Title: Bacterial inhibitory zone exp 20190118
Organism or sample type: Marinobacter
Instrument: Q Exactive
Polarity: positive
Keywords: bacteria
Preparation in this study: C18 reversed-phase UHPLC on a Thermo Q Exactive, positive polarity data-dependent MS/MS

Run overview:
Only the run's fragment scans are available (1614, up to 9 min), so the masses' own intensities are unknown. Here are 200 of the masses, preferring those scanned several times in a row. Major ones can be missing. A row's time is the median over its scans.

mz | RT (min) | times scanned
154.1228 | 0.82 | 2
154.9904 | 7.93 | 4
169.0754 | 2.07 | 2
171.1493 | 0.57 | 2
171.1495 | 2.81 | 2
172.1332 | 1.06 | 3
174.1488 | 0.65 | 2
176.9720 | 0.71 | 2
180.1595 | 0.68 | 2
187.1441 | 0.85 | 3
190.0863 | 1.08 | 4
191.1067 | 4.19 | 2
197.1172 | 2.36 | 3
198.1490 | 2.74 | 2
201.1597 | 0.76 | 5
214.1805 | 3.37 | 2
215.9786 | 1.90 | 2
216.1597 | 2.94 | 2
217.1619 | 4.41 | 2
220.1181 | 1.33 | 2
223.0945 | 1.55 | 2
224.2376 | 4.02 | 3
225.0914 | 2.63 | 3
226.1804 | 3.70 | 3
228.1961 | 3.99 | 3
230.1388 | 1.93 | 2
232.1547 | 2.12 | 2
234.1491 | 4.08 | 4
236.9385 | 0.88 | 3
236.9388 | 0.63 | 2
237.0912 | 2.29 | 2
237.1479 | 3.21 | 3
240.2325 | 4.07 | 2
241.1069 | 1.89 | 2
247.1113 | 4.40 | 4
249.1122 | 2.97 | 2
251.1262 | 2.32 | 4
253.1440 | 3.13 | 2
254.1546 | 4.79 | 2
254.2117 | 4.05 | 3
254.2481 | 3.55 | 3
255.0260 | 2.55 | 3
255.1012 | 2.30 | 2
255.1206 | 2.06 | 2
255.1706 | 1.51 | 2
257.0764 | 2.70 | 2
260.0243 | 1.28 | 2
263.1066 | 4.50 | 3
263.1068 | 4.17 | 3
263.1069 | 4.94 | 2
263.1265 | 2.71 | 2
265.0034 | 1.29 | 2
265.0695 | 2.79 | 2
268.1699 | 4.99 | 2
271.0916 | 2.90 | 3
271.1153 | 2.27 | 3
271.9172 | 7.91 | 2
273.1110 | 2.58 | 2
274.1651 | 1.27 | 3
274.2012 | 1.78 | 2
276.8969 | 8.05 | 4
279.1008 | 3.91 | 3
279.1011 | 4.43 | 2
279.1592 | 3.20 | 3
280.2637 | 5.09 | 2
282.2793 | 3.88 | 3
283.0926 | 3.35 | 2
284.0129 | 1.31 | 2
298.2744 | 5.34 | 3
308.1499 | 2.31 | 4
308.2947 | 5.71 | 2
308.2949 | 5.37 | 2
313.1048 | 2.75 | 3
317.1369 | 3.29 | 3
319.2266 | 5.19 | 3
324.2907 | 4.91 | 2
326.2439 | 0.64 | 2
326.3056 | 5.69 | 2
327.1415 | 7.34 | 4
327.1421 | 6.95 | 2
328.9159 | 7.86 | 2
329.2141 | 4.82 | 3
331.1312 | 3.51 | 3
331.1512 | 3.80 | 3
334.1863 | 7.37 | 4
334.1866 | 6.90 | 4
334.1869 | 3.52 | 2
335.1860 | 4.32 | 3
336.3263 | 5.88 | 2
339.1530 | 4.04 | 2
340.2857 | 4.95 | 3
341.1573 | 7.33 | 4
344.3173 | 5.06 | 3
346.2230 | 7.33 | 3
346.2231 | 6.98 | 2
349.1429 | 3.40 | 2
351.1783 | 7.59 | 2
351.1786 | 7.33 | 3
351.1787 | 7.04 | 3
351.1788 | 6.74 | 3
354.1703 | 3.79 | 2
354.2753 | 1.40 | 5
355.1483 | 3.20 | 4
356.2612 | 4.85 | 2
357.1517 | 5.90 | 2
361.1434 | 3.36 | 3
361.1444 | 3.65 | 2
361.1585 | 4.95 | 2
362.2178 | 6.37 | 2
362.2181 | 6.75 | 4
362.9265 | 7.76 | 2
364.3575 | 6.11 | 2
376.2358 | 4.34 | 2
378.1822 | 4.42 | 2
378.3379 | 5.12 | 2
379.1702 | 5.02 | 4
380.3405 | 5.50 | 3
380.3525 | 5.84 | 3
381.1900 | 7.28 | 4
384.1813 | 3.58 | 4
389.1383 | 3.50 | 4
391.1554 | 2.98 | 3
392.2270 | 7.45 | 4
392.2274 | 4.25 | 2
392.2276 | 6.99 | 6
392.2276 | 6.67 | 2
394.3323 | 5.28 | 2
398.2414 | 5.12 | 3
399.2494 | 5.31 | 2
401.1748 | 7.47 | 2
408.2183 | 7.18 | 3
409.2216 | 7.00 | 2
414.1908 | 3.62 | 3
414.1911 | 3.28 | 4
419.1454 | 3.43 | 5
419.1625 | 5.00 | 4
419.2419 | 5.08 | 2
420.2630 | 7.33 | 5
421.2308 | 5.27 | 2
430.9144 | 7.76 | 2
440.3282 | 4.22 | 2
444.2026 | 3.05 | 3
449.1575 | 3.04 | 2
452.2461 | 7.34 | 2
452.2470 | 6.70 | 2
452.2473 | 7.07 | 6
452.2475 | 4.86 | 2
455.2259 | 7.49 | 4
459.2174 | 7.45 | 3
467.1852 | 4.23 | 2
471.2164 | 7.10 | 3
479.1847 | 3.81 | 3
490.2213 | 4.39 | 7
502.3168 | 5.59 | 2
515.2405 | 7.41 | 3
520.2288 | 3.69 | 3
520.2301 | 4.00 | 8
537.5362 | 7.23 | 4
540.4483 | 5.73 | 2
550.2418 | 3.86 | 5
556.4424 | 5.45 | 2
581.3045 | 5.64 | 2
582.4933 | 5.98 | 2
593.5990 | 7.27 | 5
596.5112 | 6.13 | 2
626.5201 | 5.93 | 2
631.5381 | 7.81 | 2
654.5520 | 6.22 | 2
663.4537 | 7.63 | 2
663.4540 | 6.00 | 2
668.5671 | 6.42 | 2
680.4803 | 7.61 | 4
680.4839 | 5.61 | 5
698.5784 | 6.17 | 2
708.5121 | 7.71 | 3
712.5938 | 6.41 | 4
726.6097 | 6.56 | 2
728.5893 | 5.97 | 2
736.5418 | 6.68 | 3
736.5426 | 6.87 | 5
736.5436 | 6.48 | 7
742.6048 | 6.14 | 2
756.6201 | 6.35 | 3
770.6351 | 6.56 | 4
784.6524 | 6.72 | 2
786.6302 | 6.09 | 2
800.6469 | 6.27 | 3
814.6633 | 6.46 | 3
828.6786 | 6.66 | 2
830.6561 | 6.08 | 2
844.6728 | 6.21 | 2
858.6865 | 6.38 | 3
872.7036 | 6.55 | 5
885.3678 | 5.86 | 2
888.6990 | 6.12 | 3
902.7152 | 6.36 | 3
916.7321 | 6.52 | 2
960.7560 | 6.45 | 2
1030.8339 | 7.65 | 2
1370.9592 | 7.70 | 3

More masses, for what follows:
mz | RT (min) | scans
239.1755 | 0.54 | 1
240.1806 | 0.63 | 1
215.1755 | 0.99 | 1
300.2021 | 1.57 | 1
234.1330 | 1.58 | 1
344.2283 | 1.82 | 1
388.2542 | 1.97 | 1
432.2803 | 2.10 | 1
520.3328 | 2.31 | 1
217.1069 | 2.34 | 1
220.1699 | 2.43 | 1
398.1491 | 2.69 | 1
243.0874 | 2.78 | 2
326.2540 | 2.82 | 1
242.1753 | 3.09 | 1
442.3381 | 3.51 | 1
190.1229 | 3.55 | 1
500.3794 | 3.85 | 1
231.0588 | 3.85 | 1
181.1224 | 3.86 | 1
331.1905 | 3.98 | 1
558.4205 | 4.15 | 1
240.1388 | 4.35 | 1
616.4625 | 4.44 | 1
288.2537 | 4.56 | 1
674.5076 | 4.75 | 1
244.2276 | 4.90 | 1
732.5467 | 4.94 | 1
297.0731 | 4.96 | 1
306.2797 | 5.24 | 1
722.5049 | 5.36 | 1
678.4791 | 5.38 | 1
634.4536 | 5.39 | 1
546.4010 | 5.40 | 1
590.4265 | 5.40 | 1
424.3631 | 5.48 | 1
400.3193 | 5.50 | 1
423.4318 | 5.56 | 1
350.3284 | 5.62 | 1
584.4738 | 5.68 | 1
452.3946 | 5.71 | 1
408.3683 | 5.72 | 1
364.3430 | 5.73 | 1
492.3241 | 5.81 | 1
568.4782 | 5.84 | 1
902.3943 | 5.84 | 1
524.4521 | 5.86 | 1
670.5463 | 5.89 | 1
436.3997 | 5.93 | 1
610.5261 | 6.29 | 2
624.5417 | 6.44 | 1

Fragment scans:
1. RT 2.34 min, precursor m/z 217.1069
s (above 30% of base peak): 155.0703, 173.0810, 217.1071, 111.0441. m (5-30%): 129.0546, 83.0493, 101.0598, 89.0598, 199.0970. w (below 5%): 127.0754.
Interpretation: [M+H]+ of C10H16O5; best candidate, uncertain: Lactone G (AA-DEG), O=C1CCCCC(=O)OCCOCCO1. Estimated probability 0.62.
Candidates for C10H16O5 [M+H]+, with the chance of each:
  Lactone G (AA-DEG), O=C1CCCCC(=O)OCCOCCO1, p=0.62
  none of these, p=0.38
Peak formulas, by exact mass:
  m/z 83.0493 C5H7O+
  m/z 89.0598 C4H9O2+
  m/z 101.0598 C5H9O2+
  m/z 111.0441 C6H7O2+
  m/z 127.0754 C7H11O2+
  m/z 129.0546 C6H9O3+
  m/z 155.0703 C8H11O3+
  m/z 173.0810 C8H13O4+
  m/z 199.0970 C10H15O4+
  m/z 217.1071 C10H17O5+ (precursor)

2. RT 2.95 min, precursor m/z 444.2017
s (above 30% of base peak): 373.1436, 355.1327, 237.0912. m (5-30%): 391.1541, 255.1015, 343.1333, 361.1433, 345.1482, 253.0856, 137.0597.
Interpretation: Tentatively OCc1cc(CO)c(O)c(Cc2cc(CO)c(O)c(Cc3cccc(CO)c3O)c2)c1 or a related isomer (C24H26O7, [M+NH4]+). Estimated probability 0.51. Class: Benzene and substituted derivatives.
Peak formulas, by exact mass:
  m/z 137.0597 C8H9O2+
  m/z 237.0912 C16H13O2+
  m/z 253.0856 C16H13O3+
  m/z 255.1015 C16H15O3+
  m/z 343.1333 C23H19O3+
  m/z 345.1482 C23H21O3+
  m/z 355.1327 C24H19O3+
  m/z 361.1433 C23H21O4+
  m/z 373.1436 C24H21O4+
  m/z 391.1541 C24H23O5+

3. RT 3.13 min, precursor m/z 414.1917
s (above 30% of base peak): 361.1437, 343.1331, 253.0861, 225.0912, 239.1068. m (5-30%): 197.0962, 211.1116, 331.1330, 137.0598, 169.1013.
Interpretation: Tentatively OCc1cc(CO)c(O)c(Cc2cc(Cc3cccc(CO)c3O)ccc2O)c1 or a related isomer (C23H24O6, [M+NH4]+). Estimated probability 0.51. Class: Benzene and substituted derivatives.
Peak formulas, by exact mass:
  m/z 137.0598 C8H9O2+
  m/z 169.1013 C13H13+
  m/z 197.0962 C14H13O+
  m/z 211.1116 C15H15O+
  m/z 225.0912 C15H13O2+
  m/z 239.1068 C16H15O2+
  m/z 253.0861 C16H13O3+
  m/z 331.1330 C22H19O3+
  m/z 343.1331 C23H19O3+
  m/z 361.1437 C23H21O4+

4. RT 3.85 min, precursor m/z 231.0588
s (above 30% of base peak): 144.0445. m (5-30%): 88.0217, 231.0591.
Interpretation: [M+H]+ of C12H10N2OS; best candidate, uncertain: 3-(4,5-dihydro-1,3-thiazole-2-carbonyl)-1H-indole, O=C(C1=NCCS1)c1c[nH]c2ccccc12. Estimated probability 0.55. Class: Indoles and derivatives.
Candidates for C12H10N2OS [M+H]+, with the chance of each:
  3-(4,5-dihydro-1,3-thiazole-2-carbonyl)-1H-indole, O=C(C1=NCCS1)c1c[nH]c2ccccc12, p=0.55
  none of these, p=0.45
Peak formulas, by exact mass:
  m/z 88.0217 C3H6NS+
  m/z 144.0445 C9H6NO+
  m/z 231.0591 C12H11N2OS+ (precursor)

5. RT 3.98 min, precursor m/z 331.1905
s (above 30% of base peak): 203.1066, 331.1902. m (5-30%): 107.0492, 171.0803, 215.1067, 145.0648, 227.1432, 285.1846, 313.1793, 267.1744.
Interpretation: Tentatively 15-Hydroxy-7-oxodehydroabietic acid, CC(C)(O)c1ccc2c(c1)C(=O)CC1C(C)(C(=O)O)CCCC21C or a related isomer (C20H26O4, [M+H]+). Estimated probability 0.56.
Candidates for C20H26O4 [M+H]+, with the chance of each:
  15-Hydroxy-7-oxodehydroabietic acid, CC(C)(O)c1ccc2c(c1)C(=O)CC1C(C)(C(=O)O)CCCC21C, p=0.40
  none of these, p=0.60
Peak formulas, by exact mass:
  m/z 107.0492 C7H7O+
  m/z 145.0648 C10H9O+
  m/z 171.0803 C12H11O+
  m/z 203.1066 C13H15O2+
  m/z 215.1067 C14H15O2+
  m/z 227.1432 C16H19O+
  m/z 267.1744 C19H23O+
  m/z 285.1846 C19H25O2+
  m/z 313.1793 C20H25O3+
  m/z 331.1902 C20H27O4+ (precursor)

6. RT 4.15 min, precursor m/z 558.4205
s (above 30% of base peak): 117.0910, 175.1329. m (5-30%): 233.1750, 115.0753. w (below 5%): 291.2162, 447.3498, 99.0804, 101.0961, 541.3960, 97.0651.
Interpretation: [M+NH4]+ of C27H56O10; best candidate, uncertain: PPG (9), CC(O)COC(C)COC(C)COC(C)COC(C)COC(C)COC(C)COC(C)COC(C)CO. Estimated probability 0.67. Class: Organooxygen compounds.
Candidates for C27H56O10 [M+NH4]+, with the chance of each:
  PPG (9), CC(O)COC(C)COC(C)COC(C)COC(C)COC(C)COC(C)COC(C)COC(C)CO, p=0.67
  none of these, p=0.33
Peak formulas, by exact mass:
  m/z 115.0753 C6H11O2+
  m/z 117.0910 C6H13O2+
  m/z 175.1329 C9H19O3+
  m/z 233.1750 C12H25O4+
  m/z 291.2162 C15H31O5+

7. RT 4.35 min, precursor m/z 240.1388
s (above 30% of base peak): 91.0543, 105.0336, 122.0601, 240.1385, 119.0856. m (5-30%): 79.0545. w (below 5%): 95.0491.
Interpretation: [M+H]+ of C16H17NO, probably N-[(2R)-1-phenylpropan-2-yl]benzamide, CC(Cc1ccccc1)NC(=O)c1ccccc1. Estimated probability 0.70. Class: Benzene and substituted derivatives.
Candidates for C16H17NO [M+H]+, with the chance of each:
  N-[(2R)-1-phenylpropan-2-yl]benzamide, CC(Cc1ccccc1)NC(=O)c1ccccc1, p=0.70
  none of these, p=0.30
Peak formulas, by exact mass:
  m/z 79.0545 C6H7+ (piece *c1ccccc1)
  m/z 91.0543 C7H7+ benzyl/tropylium
  m/z 105.0336 C7H5O+ benzoyl
  m/z 119.0856 C9H11+ (piece *C(C)Cc1ccccc1)
  m/z 122.0601 C7H8NO+ (piece *NC(=O)c1ccccc1)
  m/z 240.1385 C16H18NO+ (precursor)

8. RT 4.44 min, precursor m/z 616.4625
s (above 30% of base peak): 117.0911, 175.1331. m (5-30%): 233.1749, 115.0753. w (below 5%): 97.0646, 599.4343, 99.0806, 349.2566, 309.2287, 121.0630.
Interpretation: [M+NH4]+ of C30H62O11: PPG (10), CC(O)COC(C)COC(C)COC(C)COC(C)COC(C)COC(C)COC(C)COC(C)COC(C)CO, or an isomer much like it. Estimated probability 0.95. Class: Organooxygen compounds.
Candidates for C30H62O11 [M+NH4]+, with the chance of each:
  PPG (10), CC(O)COC(C)COC(C)COC(C)COC(C)COC(C)COC(C)COC(C)COC(C)COC(C)CO, p=0.48
  CC(O)COC(C)COC(C)COC(C)COC(C)COCC(C)OCC(C)OCC(C)OCC(C)OCC(C)O, p=0.10
  none of these, p=0.42
Peak formulas, by exact mass:
  m/z 97.0646 C6H9O+
  m/z 115.0753 C6H11O2+
  m/z 117.0911 C6H13O2+
  m/z 175.1331 C9H19O3+
  m/z 233.1749 C12H25O4+

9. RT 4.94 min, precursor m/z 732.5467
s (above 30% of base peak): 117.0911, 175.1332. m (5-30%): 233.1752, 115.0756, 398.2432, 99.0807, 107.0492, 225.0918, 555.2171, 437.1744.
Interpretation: [M+NH4]+ of C36H74O13, probably PPG (12), CC(O)COC(C)COC(C)COC(C)COC(C)COC(C)COC(C)COC(C)COC(C)COC(C)COC(C)COC(C)CO. Estimated probability 0.87. Class: Organooxygen compounds.
Candidates for C36H74O13 [M+NH4]+, with the chance of each:
  PPG (12), CC(O)COC(C)COC(C)COC(C)COC(C)COC(C)COC(C)COC(C)COC(C)COC(C)COC(C)COC(C)CO, p=0.87
  none of these, p=0.13
Peak formulas, by exact mass:
  m/z 99.0807 C6H11O+
  m/z 107.0492 C7H7O+
  m/z 115.0756 C6H11O2+
  m/z 117.0911 C6H13O2+
  m/z 175.1332 C9H19O3+
  m/z 225.0918 C15H13O2+
  m/z 233.1752 C12H25O4+
  m/z 398.2432 C25H34O4+•

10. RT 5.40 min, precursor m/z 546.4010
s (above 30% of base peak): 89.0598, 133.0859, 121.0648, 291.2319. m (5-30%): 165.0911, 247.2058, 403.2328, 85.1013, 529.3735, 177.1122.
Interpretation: Tentatively CCCCCCCCCc1ccc(OCCOCCOCCOCCOCCOCCOCCO)cc1 or a related isomer (C29H52O8, [M+NH4]+). Estimated probability 0.52. Class: Benzene and substituted derivatives.
Candidates for C29H52O8 [M+NH4]+, with the chance of each:
  CCCCCCCCCc1ccc(OCCOCCOCCOCCOCCOCCOCCO)cc1, p=0.22
  CCCCCCC(C)(C)c1ccc(OCCOCCOCCOCCOCCOCCOCCO)cc1, p=0.18
  none of these, p=0.60
Peak formulas, by exact mass:
  m/z 85.1013 C6H13+
  m/z 121.0648 C8H9O+
  m/z 165.0911 C10H13O2+
  m/z 247.2058 C17H27O+
  m/z 291.2319 C19H31O2+
  m/z 403.2328 C20H35O8+
  m/z 529.3735 C29H53O8+

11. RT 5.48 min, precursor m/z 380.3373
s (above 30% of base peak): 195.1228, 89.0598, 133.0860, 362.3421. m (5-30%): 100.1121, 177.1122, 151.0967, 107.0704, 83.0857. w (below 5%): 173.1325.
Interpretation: [M+NH4]+ of C20H42O5; probably 3,6,9,12-Tetraoxatetracosan-1-ol, CCCCCCCCCCCCOCCOCCOCCOCCO or a near isomer. Estimated probability 0.82. Class: Organooxygen compounds.
Candidates for C20H42O5 [M+NH4]+, with the chance of each:
  3,6,9,12-Tetraoxatetracosan-1-ol, CCCCCCCCCCCCOCCOCCOCCOCCO, p=0.35
  none of these, p=0.65
Peak formulas, by exact mass:
  m/z 83.0857 C6H11+
  m/z 107.0704 C4H11O3+
  m/z 151.0967 C6H15O4+
  m/z 195.1228 C8H19O5+

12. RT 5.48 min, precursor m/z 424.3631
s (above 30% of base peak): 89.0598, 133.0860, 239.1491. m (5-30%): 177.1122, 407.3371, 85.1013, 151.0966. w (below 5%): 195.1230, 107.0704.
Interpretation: [M+NH4]+ of C22H46O6; probably Laureth-5, CCCCCCCCCCCCOCCOCCOCCOCCOCCO or a near isomer. Estimated probability 0.81. Class: Organooxygen compounds.
Peak formulas, by exact mass:
  m/z 85.1013 C6H13+
  m/z 151.0966 C6H15O4+
  m/z 195.1230 C8H19O5+
  m/z 239.1491 C10H23O6+
  m/z 407.3371 C22H47O6+

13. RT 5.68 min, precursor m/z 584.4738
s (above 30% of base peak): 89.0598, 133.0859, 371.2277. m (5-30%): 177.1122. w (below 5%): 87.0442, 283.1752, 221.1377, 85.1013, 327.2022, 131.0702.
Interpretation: Tentatively CCCCCCCCCCCCCCOCCOCCOCCOCCOCCOCCOCCOCCO or a related isomer (C30H62O9, [M+NH4]+). Estimated probability 0.64. Class: Organooxygen compounds.
Peak formulas, by exact mass:
  m/z 87.0442 C4H7O2+
  m/z 89.0598 C4H9O2+
  m/z 133.0859 C6H13O3+
  m/z 177.1122 C8H17O4+
  m/z 283.1752 C12H27O7+
  m/z 371.2277 C16H35O9+

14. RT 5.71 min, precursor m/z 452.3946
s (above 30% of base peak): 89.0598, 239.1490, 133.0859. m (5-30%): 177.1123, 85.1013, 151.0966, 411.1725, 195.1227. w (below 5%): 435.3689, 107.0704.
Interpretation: [M+NH4]+ of C24H50O6; probably CCCCCCCCCCCCCCOCCOCCOCCOCCOCCO or a near isomer. Estimated probability 0.75. Class: Organooxygen compounds.
Peak formulas, by exact mass:
  m/z 85.1013 C6H13+
  m/z 151.0966 C6H15O4+
  m/z 195.1227 C8H19O5+
  m/z 239.1490 C10H23O6+

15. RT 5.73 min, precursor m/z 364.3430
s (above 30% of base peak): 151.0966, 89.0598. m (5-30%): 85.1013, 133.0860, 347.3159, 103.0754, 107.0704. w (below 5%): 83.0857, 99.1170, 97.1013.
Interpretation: Tentatively 2-[2-(2-tetradecoxyethoxy)ethoxy]ethanol, CCCCCCCCCCCCCCOCCOCCOCCO or a related isomer (C20H42O4, [M+NH4]+). Estimated probability 0.61. Class: Organooxygen compounds.
Peak formulas, by exact mass:
  m/z 85.1013 C6H13+
  m/z 103.0754 C5H11O2+
  m/z 107.0704 C4H11O3+
  m/z 151.0966 C6H15O4+
  m/z 347.3159 C20H43O4+

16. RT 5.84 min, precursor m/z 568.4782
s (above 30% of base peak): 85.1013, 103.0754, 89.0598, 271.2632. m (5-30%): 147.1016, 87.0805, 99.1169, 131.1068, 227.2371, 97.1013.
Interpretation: Tentatively CCCCCCCCCCCCCCOCC(C)OCC(C)OCCOCCOCCOCCOCCO or a related isomer (C30H62O8, [M+NH4]+). Estimated probability 0.50. Class: Organooxygen compounds.
Peak formulas, by exact mass:
  m/z 85.1013 C6H13+
  m/z 87.0805 C5H11O+
  m/z 97.1013 C7H13+
  m/z 99.1169 C7H15+
  m/z 103.0754 C5H11O2+
  m/z 131.1068 C7H15O2+
  m/z 147.1016 C7H15O3+
  m/z 227.2371 C15H31O+
  m/z 271.2632 C17H35O2+

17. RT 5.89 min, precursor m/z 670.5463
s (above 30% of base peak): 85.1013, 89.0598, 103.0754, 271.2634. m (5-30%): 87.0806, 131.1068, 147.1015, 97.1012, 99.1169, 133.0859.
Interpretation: Tentatively CCCCCCCCCCCCOCC(C)OCC(C)OCC(C)OCC(C)OCC(C)OCCOCCOCCOCCO or a related isomer (C35H72O10, [M+NH4]+). Estimated probability 0.52. Class: Organooxygen compounds.
Peak formulas, by exact mass:
  m/z 85.1013 C6H13+
  m/z 87.0806 C5H11O+
  m/z 97.1012 C7H13+
  m/z 99.1169 C7H15+
  m/z 103.0754 C5H11O2+
  m/z 131.1068 C7H15O2+
  m/z 147.1015 C7H15O3+
  m/z 271.2634 C17H35O2+

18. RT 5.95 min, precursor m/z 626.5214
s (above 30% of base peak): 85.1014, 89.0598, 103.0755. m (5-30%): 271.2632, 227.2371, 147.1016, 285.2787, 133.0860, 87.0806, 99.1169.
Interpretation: Tentatively CCCCCCCCCCCCOCC(C)OCC(C)OCC(C)OCC(C)OCC(C)OCCOCCOCCO or a related isomer (C33H68O9, [M+NH4]+). Estimated probability 0.52. Class: Organooxygen compounds.
Candidates for C33H68O9 [M+NH4]+, with the chance of each:
  CCCCCCCCCCCCOCC(C)OCC(C)OCC(C)OCC(C)OCC(C)OCCOCCOCCO, p=0.27
  none of these, p=0.73
Peak formulas, by exact mass:
  m/z 85.1014 C6H13+
  m/z 87.0806 C5H11O+
  m/z 99.1169 C7H15+
  m/z 103.0755 C5H11O2+
  m/z 147.1016 C7H15O3+
  m/z 227.2371 C15H31O+
  m/z 271.2632 C17H35O2+
  m/z 285.2787 C18H37O2+

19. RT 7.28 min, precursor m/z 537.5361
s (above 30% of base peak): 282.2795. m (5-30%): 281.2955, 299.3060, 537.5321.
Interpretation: [M+H]+ of C34H68N2O2; probably N-[2-(hexadecanoylamino)ethyl]hexadecanamide, CCCCCCCCCCCCCCCC(=O)NCCNC(=O)CCCCCCCCCCCCCCC or a near isomer. Estimated probability 0.73. Class: Fatty Acyls.
Peak formulas, by exact mass:
  m/z 281.2955 C18H37N2+
  m/z 282.2795 C18H36NO+
  m/z 299.3060 C18H39N2O+
  m/z 537.5321 C34H69N2O2+ (precursor)

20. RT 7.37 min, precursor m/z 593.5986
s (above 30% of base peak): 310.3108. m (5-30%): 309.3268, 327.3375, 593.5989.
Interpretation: [M+H]+ of C38H76N2O2; probably CCCCCCCCCCCCCCCCCC(=O)NCCNC(=O)CCCCCCCCCCCCCCCCC or a near isomer. Estimated probability 0.75. Class: Fatty Acyls.
Peak formulas, by exact mass:
  m/z 309.3268 C20H41N2+
  m/z 310.3108 C20H40NO+
  m/z 327.3375 C20H43N2O+
  m/z 593.5989 C38H77N2O2+ (precursor)

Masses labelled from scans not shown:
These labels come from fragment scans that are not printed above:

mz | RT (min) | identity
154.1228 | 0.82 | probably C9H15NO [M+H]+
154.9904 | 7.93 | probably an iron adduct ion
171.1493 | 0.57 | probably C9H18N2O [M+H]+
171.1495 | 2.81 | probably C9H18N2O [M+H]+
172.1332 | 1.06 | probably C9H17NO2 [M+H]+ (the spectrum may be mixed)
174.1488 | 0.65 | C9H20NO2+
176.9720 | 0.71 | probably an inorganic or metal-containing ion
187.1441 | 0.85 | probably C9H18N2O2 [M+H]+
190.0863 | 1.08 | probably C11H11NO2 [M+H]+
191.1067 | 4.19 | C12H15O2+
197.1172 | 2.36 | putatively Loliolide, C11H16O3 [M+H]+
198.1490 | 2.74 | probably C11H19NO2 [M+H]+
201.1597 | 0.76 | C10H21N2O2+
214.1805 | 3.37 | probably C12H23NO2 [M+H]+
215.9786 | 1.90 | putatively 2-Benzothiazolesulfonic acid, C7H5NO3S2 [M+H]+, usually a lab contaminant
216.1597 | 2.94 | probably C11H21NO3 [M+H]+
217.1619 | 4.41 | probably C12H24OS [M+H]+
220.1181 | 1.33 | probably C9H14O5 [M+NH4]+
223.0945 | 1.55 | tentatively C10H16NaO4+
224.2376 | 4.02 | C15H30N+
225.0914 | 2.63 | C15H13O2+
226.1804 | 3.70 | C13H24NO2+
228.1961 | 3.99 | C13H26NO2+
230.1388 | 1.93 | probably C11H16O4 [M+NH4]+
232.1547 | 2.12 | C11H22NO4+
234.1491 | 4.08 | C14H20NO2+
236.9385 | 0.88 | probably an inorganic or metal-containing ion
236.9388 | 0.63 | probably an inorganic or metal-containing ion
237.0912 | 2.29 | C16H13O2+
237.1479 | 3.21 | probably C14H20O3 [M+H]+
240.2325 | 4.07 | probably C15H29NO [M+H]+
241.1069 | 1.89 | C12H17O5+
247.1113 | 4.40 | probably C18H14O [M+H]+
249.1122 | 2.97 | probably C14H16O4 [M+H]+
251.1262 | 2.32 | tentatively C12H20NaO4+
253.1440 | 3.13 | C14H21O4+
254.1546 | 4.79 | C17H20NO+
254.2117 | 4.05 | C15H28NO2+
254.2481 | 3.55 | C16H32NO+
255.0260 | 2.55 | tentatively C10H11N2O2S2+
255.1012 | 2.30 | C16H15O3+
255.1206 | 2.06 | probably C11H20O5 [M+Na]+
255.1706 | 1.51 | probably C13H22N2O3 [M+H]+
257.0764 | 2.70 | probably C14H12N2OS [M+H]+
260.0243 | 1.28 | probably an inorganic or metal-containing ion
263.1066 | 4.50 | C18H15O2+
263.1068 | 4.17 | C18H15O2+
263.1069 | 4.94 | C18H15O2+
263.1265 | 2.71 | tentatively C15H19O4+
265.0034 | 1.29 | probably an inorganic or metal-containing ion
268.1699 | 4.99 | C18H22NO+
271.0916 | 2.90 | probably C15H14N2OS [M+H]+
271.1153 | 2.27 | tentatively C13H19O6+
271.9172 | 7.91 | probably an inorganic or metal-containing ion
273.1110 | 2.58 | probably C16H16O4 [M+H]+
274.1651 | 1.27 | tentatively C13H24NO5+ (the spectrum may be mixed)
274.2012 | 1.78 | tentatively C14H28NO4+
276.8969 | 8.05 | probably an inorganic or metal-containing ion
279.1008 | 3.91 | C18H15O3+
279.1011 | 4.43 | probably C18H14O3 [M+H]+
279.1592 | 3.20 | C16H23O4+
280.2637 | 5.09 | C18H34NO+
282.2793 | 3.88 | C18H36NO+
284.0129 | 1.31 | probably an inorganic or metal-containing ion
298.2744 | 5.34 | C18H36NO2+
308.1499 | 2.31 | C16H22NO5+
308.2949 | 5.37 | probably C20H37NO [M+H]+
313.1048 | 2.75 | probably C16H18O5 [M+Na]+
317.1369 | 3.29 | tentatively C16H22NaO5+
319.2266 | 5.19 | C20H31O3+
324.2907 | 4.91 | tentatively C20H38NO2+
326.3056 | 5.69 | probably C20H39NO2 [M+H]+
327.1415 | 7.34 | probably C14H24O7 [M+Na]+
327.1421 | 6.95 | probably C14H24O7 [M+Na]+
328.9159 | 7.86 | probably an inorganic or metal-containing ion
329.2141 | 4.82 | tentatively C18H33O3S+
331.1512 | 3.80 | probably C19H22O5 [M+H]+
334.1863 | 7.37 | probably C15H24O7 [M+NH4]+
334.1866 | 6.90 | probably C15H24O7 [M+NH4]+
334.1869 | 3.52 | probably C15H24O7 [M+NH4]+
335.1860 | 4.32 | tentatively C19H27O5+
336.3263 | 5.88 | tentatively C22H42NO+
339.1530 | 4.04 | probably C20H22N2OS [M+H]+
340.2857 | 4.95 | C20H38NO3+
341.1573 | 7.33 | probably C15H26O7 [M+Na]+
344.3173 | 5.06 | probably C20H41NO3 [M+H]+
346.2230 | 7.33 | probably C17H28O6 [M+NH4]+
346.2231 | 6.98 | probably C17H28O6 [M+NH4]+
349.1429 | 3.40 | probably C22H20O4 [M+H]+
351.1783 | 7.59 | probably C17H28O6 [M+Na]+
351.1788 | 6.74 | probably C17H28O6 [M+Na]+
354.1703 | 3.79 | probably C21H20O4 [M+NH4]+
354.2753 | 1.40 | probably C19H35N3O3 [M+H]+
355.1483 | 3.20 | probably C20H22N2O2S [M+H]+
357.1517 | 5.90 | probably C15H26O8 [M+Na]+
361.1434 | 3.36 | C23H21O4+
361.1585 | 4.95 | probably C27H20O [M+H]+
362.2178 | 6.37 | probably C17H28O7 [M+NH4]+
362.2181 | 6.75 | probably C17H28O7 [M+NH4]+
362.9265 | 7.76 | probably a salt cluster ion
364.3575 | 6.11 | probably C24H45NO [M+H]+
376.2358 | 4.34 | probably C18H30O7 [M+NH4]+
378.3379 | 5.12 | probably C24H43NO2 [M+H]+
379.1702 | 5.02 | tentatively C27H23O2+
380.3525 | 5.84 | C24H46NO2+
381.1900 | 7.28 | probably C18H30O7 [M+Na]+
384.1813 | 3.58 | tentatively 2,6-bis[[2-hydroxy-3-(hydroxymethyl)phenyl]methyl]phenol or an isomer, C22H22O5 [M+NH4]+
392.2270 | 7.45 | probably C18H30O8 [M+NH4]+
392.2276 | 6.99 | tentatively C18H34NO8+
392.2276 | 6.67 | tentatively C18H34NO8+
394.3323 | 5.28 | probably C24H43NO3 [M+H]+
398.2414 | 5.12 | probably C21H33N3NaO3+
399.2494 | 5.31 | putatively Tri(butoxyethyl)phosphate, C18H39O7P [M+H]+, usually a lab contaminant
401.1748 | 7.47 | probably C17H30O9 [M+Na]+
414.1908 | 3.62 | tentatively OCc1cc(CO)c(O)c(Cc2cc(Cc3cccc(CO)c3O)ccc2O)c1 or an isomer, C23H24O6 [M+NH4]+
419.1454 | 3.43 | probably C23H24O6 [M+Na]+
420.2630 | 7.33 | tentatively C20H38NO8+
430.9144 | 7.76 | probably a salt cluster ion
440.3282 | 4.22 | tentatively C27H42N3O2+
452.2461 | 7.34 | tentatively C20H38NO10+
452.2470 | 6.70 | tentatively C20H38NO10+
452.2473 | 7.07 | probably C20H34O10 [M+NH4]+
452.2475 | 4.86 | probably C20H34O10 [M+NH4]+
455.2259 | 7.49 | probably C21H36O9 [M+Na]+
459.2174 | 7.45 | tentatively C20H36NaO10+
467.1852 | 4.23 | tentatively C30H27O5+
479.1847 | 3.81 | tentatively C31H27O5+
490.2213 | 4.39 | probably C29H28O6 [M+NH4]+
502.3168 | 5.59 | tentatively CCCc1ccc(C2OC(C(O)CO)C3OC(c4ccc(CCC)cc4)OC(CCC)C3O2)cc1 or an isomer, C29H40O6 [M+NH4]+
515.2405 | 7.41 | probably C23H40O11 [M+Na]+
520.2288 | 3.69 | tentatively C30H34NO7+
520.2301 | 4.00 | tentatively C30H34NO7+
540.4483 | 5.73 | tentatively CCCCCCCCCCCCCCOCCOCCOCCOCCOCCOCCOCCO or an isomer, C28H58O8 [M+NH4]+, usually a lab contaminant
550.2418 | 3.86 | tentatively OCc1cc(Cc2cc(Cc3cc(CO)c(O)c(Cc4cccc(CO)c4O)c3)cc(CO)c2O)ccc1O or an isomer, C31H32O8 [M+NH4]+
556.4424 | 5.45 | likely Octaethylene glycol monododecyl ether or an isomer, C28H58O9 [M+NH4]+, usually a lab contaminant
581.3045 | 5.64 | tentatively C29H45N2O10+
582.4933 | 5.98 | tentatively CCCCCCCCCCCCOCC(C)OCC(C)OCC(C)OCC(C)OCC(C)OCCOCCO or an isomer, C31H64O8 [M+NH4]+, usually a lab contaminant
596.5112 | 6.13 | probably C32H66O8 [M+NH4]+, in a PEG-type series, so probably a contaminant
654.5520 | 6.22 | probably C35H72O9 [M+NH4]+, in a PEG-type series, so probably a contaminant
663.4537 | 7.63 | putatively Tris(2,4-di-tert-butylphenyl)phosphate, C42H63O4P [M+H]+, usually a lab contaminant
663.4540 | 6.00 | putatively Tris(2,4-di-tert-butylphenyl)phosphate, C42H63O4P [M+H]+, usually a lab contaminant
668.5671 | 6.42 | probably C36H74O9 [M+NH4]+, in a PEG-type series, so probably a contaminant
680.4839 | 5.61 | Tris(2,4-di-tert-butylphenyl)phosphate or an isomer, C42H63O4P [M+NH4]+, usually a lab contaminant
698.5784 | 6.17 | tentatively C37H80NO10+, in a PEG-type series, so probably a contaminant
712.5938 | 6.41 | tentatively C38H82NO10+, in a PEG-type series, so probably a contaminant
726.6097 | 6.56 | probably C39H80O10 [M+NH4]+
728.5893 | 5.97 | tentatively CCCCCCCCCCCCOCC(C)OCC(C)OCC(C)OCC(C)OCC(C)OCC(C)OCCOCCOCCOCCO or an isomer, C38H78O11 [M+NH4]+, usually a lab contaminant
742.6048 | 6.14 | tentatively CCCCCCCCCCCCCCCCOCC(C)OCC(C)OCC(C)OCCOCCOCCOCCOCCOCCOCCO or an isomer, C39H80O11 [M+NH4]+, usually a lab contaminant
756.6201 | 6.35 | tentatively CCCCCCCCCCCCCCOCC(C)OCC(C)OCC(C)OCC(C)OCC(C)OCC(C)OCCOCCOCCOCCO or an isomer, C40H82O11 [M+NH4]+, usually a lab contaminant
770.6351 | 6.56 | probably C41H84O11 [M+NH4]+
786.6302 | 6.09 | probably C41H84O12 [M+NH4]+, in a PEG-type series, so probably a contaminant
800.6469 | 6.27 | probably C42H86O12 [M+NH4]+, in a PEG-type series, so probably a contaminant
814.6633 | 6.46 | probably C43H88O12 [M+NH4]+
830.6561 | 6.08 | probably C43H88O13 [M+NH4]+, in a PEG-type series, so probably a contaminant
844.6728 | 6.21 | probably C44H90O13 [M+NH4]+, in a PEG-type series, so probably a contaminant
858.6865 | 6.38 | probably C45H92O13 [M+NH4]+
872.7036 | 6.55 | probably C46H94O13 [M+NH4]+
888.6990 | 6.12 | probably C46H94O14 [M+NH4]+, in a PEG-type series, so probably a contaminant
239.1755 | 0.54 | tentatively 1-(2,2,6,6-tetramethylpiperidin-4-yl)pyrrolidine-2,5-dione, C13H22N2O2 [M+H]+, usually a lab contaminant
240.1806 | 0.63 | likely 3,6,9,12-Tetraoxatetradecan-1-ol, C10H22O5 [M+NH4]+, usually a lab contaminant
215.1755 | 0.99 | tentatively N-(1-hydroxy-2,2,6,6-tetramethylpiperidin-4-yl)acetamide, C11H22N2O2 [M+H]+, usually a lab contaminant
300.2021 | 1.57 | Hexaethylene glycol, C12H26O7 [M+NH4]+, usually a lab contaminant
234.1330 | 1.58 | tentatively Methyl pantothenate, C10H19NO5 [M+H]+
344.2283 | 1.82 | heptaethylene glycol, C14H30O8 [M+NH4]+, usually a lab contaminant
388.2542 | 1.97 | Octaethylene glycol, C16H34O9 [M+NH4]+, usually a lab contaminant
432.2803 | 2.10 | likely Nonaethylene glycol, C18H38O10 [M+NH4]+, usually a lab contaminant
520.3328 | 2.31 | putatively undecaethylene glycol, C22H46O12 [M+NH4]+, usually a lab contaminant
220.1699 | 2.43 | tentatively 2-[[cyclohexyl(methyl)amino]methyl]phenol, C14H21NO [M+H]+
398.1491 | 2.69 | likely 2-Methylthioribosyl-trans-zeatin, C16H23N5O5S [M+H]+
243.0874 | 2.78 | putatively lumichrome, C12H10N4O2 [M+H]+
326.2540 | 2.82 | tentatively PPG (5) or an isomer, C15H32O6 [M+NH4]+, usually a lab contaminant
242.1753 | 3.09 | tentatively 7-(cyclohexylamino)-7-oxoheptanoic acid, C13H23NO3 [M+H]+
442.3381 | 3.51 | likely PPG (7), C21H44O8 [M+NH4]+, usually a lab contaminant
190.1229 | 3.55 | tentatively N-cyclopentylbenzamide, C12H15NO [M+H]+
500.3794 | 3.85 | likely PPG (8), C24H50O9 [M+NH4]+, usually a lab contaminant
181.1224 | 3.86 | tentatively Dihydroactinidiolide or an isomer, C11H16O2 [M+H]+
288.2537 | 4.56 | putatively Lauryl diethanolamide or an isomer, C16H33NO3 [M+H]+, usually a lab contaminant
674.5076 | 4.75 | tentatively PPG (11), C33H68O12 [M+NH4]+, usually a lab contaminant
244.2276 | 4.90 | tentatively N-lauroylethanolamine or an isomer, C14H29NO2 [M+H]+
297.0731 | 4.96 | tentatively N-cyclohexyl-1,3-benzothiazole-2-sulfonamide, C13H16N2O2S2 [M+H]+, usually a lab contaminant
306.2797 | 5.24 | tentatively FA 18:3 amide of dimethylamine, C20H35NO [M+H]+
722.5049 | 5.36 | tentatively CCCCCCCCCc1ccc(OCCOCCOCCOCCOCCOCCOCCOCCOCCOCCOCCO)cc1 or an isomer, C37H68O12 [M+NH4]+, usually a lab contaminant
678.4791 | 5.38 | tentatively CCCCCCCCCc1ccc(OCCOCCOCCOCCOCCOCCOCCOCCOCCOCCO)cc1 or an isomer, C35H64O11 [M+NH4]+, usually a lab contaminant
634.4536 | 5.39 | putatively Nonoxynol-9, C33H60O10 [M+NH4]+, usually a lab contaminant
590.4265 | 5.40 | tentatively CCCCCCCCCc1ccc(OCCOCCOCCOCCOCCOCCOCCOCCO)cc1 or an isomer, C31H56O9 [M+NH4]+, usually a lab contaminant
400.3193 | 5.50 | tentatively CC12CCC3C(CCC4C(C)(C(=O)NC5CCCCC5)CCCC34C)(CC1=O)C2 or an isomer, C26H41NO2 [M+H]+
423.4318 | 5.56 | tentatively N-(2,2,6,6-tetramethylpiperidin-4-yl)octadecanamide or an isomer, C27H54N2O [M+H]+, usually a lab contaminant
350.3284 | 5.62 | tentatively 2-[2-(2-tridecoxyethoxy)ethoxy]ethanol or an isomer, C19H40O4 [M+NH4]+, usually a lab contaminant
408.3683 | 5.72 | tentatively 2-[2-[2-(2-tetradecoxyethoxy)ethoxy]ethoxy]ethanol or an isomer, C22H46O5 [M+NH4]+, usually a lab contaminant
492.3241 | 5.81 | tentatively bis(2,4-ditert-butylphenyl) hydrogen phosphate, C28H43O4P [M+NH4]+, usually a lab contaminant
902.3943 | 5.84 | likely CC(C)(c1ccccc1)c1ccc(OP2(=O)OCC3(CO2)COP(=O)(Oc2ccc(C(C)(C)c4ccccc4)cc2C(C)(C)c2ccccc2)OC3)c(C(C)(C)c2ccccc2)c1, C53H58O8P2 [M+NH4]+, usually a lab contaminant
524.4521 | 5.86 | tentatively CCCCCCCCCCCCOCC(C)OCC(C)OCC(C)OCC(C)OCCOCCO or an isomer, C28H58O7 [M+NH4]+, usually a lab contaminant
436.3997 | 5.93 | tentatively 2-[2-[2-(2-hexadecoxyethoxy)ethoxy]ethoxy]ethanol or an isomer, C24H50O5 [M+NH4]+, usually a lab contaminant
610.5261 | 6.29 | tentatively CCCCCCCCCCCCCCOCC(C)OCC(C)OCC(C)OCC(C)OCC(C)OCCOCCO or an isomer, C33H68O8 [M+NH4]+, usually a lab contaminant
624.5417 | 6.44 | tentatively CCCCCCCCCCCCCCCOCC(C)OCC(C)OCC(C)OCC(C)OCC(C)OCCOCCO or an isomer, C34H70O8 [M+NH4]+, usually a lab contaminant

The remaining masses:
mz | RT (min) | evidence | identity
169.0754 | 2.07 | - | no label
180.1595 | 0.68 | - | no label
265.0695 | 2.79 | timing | probably [M+Na]+ of the molecule that gives 243.0874 (putatively lumichrome)
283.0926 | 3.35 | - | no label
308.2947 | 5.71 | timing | probably [M+H-H2O]+ of the molecule that gives 326.3056 (C20H39NO2)
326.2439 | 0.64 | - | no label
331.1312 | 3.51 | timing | probably [M+H-2H2O]+ of the molecule that gives 384.1813 (C22H22O5)
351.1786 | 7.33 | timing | probably [M+Na]+ of the molecule that gives 346.2230 (C17H28O6)
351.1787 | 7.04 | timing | probably [M+Na]+ of the molecule that gives 346.2231 (C17H28O6)
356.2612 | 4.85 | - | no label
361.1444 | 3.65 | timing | probably [M+H-2H2O]+ of the molecule that gives 414.1908 (C23H24O6)
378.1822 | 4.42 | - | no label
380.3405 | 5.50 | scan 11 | likely 3,6,9,12-Tetraoxatetracosan-1-ol or an isomer, C20H42O5 [M+NH4]+, usually a lab contaminant
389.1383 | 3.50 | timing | probably [M+Na]+ of the molecule that gives 384.1813 (C22H22O5)
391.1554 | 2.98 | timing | probably [M+H-2H2O]+ of the molecule that gives 444.2026 (C24H26O7)
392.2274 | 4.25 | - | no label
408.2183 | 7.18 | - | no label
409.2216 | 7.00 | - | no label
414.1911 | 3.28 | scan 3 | tentatively OCc1cc(CO)c(O)c(Cc2cc(Cc3cccc(CO)c3O)ccc2O)c1 or an isomer, C23H24O6 [M+NH4]+
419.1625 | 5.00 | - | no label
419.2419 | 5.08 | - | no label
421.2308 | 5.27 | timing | probably [M+Na]+ of the molecule that gives 399.2494 (putatively Tri(butoxyethyl)phosphate), usually a lab contaminant
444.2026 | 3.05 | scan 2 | tentatively OCc1cc(CO)c(O)c(Cc2cc(CO)c(O)c(Cc3cccc(CO)c3O)c2)c1 or an isomer, C24H26O7 [M+NH4]+
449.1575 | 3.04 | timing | probably [M+Na]+ of the molecule that gives 444.2026 (C24H26O7)
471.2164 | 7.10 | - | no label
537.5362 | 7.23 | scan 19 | likely N-[2-(hexadecanoylamino)ethyl]hexadecanamide or an isomer, C34H68N2O2 [M+H]+, usually a lab contaminant
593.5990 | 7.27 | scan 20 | likely CCCCCCCCCCCCCCCCCC(=O)NCCNC(=O)CCCCCCCCCCCCCCCCC or an isomer, C38H76N2O2 [M+H]+, usually a lab contaminant
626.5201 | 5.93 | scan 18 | tentatively CCCCCCCCCCCCOCC(C)OCC(C)OCC(C)OCC(C)OCC(C)OCCOCCOCCO or an isomer, C33H68O9 [M+NH4]+, usually a lab contaminant
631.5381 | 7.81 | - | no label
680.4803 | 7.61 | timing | probably [M+NH4]+ of the molecule that gives 663.4537 (putatively Tris(2,4-di-tert-butylphenyl)phosphate), usually a lab contaminant
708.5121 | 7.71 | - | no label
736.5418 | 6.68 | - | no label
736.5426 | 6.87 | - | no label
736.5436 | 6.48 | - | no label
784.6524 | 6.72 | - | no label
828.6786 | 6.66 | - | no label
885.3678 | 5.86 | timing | probably [M+H]+ of the molecule that gives 902.3943 (C53H58O8P2), usually a lab contaminant
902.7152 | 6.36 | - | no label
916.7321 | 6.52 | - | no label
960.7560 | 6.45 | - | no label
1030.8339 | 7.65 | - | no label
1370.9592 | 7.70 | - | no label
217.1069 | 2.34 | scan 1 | tentatively Lactone G (AA-DEG), C10H16O5 [M+H]+, usually a lab contaminant
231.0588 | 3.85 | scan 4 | tentatively 3-(4,5-dihydro-1,3-thiazole-2-carbonyl)-1H-indole, C12H10N2OS [M+H]+
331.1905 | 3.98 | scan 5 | tentatively 15-Hydroxy-7-oxodehydroabietic acid or an isomer, C20H26O4 [M+H]+
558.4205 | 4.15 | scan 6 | tentatively PPG (9), C27H56O10 [M+NH4]+, usually a lab contaminant
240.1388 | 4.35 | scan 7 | likely N-[(2R)-1-phenylpropan-2-yl]benzamide, C16H17NO [M+H]+
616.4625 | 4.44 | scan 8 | PPG (10) or an isomer, C30H62O11 [M+NH4]+, usually a lab contaminant
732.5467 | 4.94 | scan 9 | likely PPG (12), C36H74O13 [M+NH4]+, usually a lab contaminant
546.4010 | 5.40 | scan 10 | tentatively CCCCCCCCCc1ccc(OCCOCCOCCOCCOCCOCCOCCO)cc1 or an isomer, C29H52O8 [M+NH4]+, usually a lab contaminant
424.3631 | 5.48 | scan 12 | likely Laureth-5 or an isomer, C22H46O6 [M+NH4]+, usually a lab contaminant
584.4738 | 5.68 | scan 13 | tentatively CCCCCCCCCCCCCCOCCOCCOCCOCCOCCOCCOCCOCCO or an isomer, C30H62O9 [M+NH4]+, usually a lab contaminant
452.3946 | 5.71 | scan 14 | likely CCCCCCCCCCCCCCOCCOCCOCCOCCOCCO or an isomer, C24H50O6 [M+NH4]+, usually a lab contaminant
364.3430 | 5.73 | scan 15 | tentatively 2-[2-(2-tetradecoxyethoxy)ethoxy]ethanol or an isomer, C20H42O4 [M+NH4]+, usually a lab contaminant
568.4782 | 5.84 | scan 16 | tentatively CCCCCCCCCCCCCCOCC(C)OCC(C)OCCOCCOCCOCCOCCO or an isomer, C30H62O8 [M+NH4]+, usually a lab contaminant
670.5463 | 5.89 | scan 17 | tentatively CCCCCCCCCCCCOCC(C)OCC(C)OCC(C)OCC(C)OCC(C)OCCOCCOCCOCCO or an isomer, C35H72O10 [M+NH4]+, usually a lab contaminant

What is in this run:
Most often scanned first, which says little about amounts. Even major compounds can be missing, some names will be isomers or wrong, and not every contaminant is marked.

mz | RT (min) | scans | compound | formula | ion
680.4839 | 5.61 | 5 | Tris(2,4-di-tert-butylphenyl)phosphate or an isomer, usually a lab contaminant | C42H63O4P | [M+NH4]+
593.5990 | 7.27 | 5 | likely CCCCCCCCCCCCCCCCCC(=O)NCCNC(=O)CCCCCCCCCCCCCCCCC or an isomer, usually a lab contaminant | C38H76N2O2 | [M+H]+
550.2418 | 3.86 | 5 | tentatively OCc1cc(Cc2cc(Cc3cc(CO)c(O)c(Cc4cccc(CO)c4O)c3)cc(CO)c2O)ccc1O or an isomer | C31H32O8 | [M+NH4]+
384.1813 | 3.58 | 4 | tentatively 2,6-bis[[2-hydroxy-3-(hydroxymethyl)phenyl]methyl]phenol or an isomer | C22H22O5 | [M+NH4]+
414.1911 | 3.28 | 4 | tentatively OCc1cc(CO)c(O)c(Cc2cc(Cc3cccc(CO)c3O)ccc2O)c1 or an isomer | C23H24O6 | [M+NH4]+
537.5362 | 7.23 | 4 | likely N-[2-(hexadecanoylamino)ethyl]hexadecanamide or an isomer, usually a lab contaminant | C34H68N2O2 | [M+H]+
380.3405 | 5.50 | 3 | likely 3,6,9,12-Tetraoxatetracosan-1-ol or an isomer, usually a lab contaminant | C20H42O5 | [M+NH4]+
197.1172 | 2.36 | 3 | putatively Loliolide | C11H16O3 | [M+H]+
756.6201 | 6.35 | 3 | tentatively CCCCCCCCCCCCCCOCC(C)OCC(C)OCC(C)OCC(C)OCC(C)OCC(C)OCCOCCOCCOCCO or an isomer, usually a lab contaminant | C40H82O11 | [M+NH4]+
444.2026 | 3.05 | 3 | tentatively OCc1cc(CO)c(O)c(Cc2cc(CO)c(O)c(Cc3cccc(CO)c3O)c2)c1 or an isomer | C24H26O7 | [M+NH4]+
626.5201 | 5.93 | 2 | tentatively CCCCCCCCCCCCOCC(C)OCC(C)OCC(C)OCC(C)OCC(C)OCCOCCOCCO or an isomer, usually a lab contaminant | C33H68O9 | [M+NH4]+
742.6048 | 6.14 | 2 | tentatively CCCCCCCCCCCCCCCCOCC(C)OCC(C)OCC(C)OCCOCCOCCOCCOCCOCCOCCO or an isomer, usually a lab contaminant | C39H80O11 | [M+NH4]+
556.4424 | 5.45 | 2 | likely Octaethylene glycol monododecyl ether or an isomer, usually a lab contaminant | C28H58O9 | [M+NH4]+
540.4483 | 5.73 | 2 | tentatively CCCCCCCCCCCCCCOCCOCCOCCOCCOCCOCCOCCO or an isomer, usually a lab contaminant | C28H58O8 | [M+NH4]+
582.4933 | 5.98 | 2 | tentatively CCCCCCCCCCCCOCC(C)OCC(C)OCC(C)OCC(C)OCC(C)OCCOCCO or an isomer, usually a lab contaminant | C31H64O8 | [M+NH4]+
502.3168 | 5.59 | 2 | tentatively CCCc1ccc(C2OC(C(O)CO)C3OC(c4ccc(CCC)cc4)OC(CCC)C3O2)cc1 or an isomer | C29H40O6 | [M+NH4]+
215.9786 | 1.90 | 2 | putatively 2-Benzothiazolesulfonic acid, usually a lab contaminant | C7H5NO3S2 | [M+H]+
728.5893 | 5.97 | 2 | tentatively CCCCCCCCCCCCOCC(C)OCC(C)OCC(C)OCC(C)OCC(C)OCC(C)OCCOCCOCCOCCO or an isomer, usually a lab contaminant | C38H78O11 | [M+NH4]+
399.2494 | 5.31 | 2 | putatively Tri(butoxyethyl)phosphate, usually a lab contaminant | C18H39O7P | [M+H]+
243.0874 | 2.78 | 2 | putatively lumichrome | C12H10N4O2 | [M+H]+
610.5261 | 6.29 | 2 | tentatively CCCCCCCCCCCCCCOCC(C)OCC(C)OCC(C)OCC(C)OCC(C)OCCOCCO or an isomer, usually a lab contaminant | C33H68O8 | [M+NH4]+
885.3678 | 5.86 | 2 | likely CC(C)(c1ccccc1)c1ccc(OP2(=O)OCC3(CO2)COP(=O)(Oc2ccc(C(C)(C)c4ccccc4)cc2C(C)(C)c2ccccc2)OC3)c(C(C)(C)c2ccccc2)c1, usually a lab contaminant | C53H58O8P2 | probably [M+H]+
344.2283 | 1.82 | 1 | heptaethylene glycol, usually a lab contaminant | C14H30O8 | [M+NH4]+
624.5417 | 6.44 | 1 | tentatively CCCCCCCCCCCCCCCOCC(C)OCC(C)OCC(C)OCC(C)OCC(C)OCCOCCO or an isomer, usually a lab contaminant | C34H70O8 | [M+NH4]+
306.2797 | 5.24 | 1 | tentatively FA 18:3 amide of dimethylamine | C20H35NO | [M+H]+
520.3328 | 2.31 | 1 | putatively undecaethylene glycol, usually a lab contaminant | C22H46O12 | [M+NH4]+
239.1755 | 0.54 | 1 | tentatively 1-(2,2,6,6-tetramethylpiperidin-4-yl)pyrrolidine-2,5-dione, usually a lab contaminant | C13H22N2O2 | [M+H]+
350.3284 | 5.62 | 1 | tentatively 2-[2-(2-tridecoxyethoxy)ethoxy]ethanol or an isomer, usually a lab contaminant | C19H40O4 | [M+NH4]+
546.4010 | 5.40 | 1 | tentatively CCCCCCCCCc1ccc(OCCOCCOCCOCCOCCOCCOCCO)cc1 or an isomer, usually a lab contaminant | C29H52O8 | [M+NH4]+
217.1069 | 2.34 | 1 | tentatively Lactone G (AA-DEG), usually a lab contaminant | C10H16O5 | [M+H]+
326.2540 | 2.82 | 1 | tentatively PPG (5) or an isomer, usually a lab contaminant | C15H32O6 | [M+NH4]+
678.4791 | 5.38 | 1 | tentatively CCCCCCCCCc1ccc(OCCOCCOCCOCCOCCOCCOCCOCCOCCOCCO)cc1 or an isomer, usually a lab contaminant | C35H64O11 | [M+NH4]+
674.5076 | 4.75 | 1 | tentatively PPG (11), usually a lab contaminant | C33H68O12 | [M+NH4]+
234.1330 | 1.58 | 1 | tentatively Methyl pantothenate | C10H19NO5 | [M+H]+
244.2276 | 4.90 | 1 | tentatively N-lauroylethanolamine or an isomer | C14H29NO2 | [M+H]+
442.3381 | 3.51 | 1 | likely PPG (7), usually a lab contaminant | C21H44O8 | [M+NH4]+
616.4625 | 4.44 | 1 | PPG (10) or an isomer, usually a lab contaminant | C30H62O11 | [M+NH4]+
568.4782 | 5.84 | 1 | tentatively CCCCCCCCCCCCCCOCC(C)OCC(C)OCCOCCOCCOCCOCCO or an isomer, usually a lab contaminant | C30H62O8 | [M+NH4]+
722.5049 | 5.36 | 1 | tentatively CCCCCCCCCc1ccc(OCCOCCOCCOCCOCCOCCOCCOCCOCCOCCOCCO)cc1 or an isomer, usually a lab contaminant | C37H68O12 | [M+NH4]+
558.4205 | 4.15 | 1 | tentatively PPG (9), usually a lab contaminant | C27H56O10 | [M+NH4]+
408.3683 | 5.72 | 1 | tentatively 2-[2-[2-(2-tetradecoxyethoxy)ethoxy]ethoxy]ethanol or an isomer, usually a lab contaminant | C22H46O5 | [M+NH4]+
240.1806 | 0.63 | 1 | likely 3,6,9,12-Tetraoxatetradecan-1-ol, usually a lab contaminant | C10H22O5 | [M+NH4]+
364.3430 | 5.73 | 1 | tentatively 2-[2-(2-tetradecoxyethoxy)ethoxy]ethanol or an isomer, usually a lab contaminant | C20H42O4 | [M+NH4]+
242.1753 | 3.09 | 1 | tentatively 7-(cyclohexylamino)-7-oxoheptanoic acid | C13H23NO3 | [M+H]+
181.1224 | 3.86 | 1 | tentatively Dihydroactinidiolide or an isomer | C11H16O2 | [M+H]+
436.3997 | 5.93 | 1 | tentatively 2-[2-[2-(2-hexadecoxyethoxy)ethoxy]ethoxy]ethanol or an isomer, usually a lab contaminant | C24H50O5 | [M+NH4]+
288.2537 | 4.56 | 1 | putatively Lauryl diethanolamide or an isomer, usually a lab contaminant | C16H33NO3 | [M+H]+
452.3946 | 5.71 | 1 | likely CCCCCCCCCCCCCCOCCOCCOCCOCCOCCO or an isomer, usually a lab contaminant | C24H50O6 | [M+NH4]+
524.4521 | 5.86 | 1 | tentatively CCCCCCCCCCCCOCC(C)OCC(C)OCC(C)OCC(C)OCCOCCO or an isomer, usually a lab contaminant | C28H58O7 | [M+NH4]+
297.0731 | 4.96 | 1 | tentatively N-cyclohexyl-1,3-benzothiazole-2-sulfonamide, usually a lab contaminant | C13H16N2O2S2 | [M+H]+
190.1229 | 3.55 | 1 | tentatively N-cyclopentylbenzamide | C12H15NO | [M+H]+
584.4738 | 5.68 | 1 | tentatively CCCCCCCCCCCCCCOCCOCCOCCOCCOCCOCCOCCOCCO or an isomer, usually a lab contaminant | C30H62O9 | [M+NH4]+
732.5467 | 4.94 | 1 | likely PPG (12), usually a lab contaminant | C36H74O13 | [M+NH4]+
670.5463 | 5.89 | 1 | tentatively CCCCCCCCCCCCOCC(C)OCC(C)OCC(C)OCC(C)OCC(C)OCCOCCOCCOCCO or an isomer, usually a lab contaminant | C35H72O10 | [M+NH4]+
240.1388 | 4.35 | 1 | likely N-[(2R)-1-phenylpropan-2-yl]benzamide | C16H17NO | [M+H]+
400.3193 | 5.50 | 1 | tentatively CC12CCC3C(CCC4C(C)(C(=O)NC5CCCCC5)CCCC34C)(CC1=O)C2 or an isomer | C26H41NO2 | [M+H]+
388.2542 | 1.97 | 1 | Octaethylene glycol, usually a lab contaminant | C16H34O9 | [M+NH4]+
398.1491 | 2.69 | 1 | likely 2-Methylthioribosyl-trans-zeatin | C16H23N5O5S | [M+H]+
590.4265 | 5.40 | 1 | tentatively CCCCCCCCCc1ccc(OCCOCCOCCOCCOCCOCCOCCOCCO)cc1 or an isomer, usually a lab contaminant | C31H56O9 | [M+NH4]+
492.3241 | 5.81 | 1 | tentatively bis(2,4-ditert-butylphenyl) hydrogen phosphate, usually a lab contaminant | C28H43O4P | [M+NH4]+
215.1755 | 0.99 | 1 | tentatively N-(1-hydroxy-2,2,6,6-tetramethylpiperidin-4-yl)acetamide, usually a lab contaminant | C11H22N2O2 | [M+H]+
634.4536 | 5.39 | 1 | putatively Nonoxynol-9, usually a lab contaminant | C33H60O10 | [M+NH4]+
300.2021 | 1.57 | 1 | Hexaethylene glycol, usually a lab contaminant | C12H26O7 | [M+NH4]+
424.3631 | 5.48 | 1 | likely Laureth-5 or an isomer, usually a lab contaminant | C22H46O6 | [M+NH4]+
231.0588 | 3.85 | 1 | tentatively 3-(4,5-dihydro-1,3-thiazole-2-carbonyl)-1H-indole | C12H10N2OS | [M+H]+
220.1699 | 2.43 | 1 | tentatively 2-[[cyclohexyl(methyl)amino]methyl]phenol | C14H21NO | [M+H]+
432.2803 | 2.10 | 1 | likely Nonaethylene glycol, usually a lab contaminant | C18H38O10 | [M+NH4]+
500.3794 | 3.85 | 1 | likely PPG (8), usually a lab contaminant | C24H50O9 | [M+NH4]+
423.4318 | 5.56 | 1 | tentatively N-(2,2,6,6-tetramethylpiperidin-4-yl)octadecanamide or an isomer, usually a lab contaminant | C27H54N2O | [M+H]+
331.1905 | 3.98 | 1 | tentatively 15-Hydroxy-7-oxodehydroabietic acid or an isomer | C20H26O4 | [M+H]+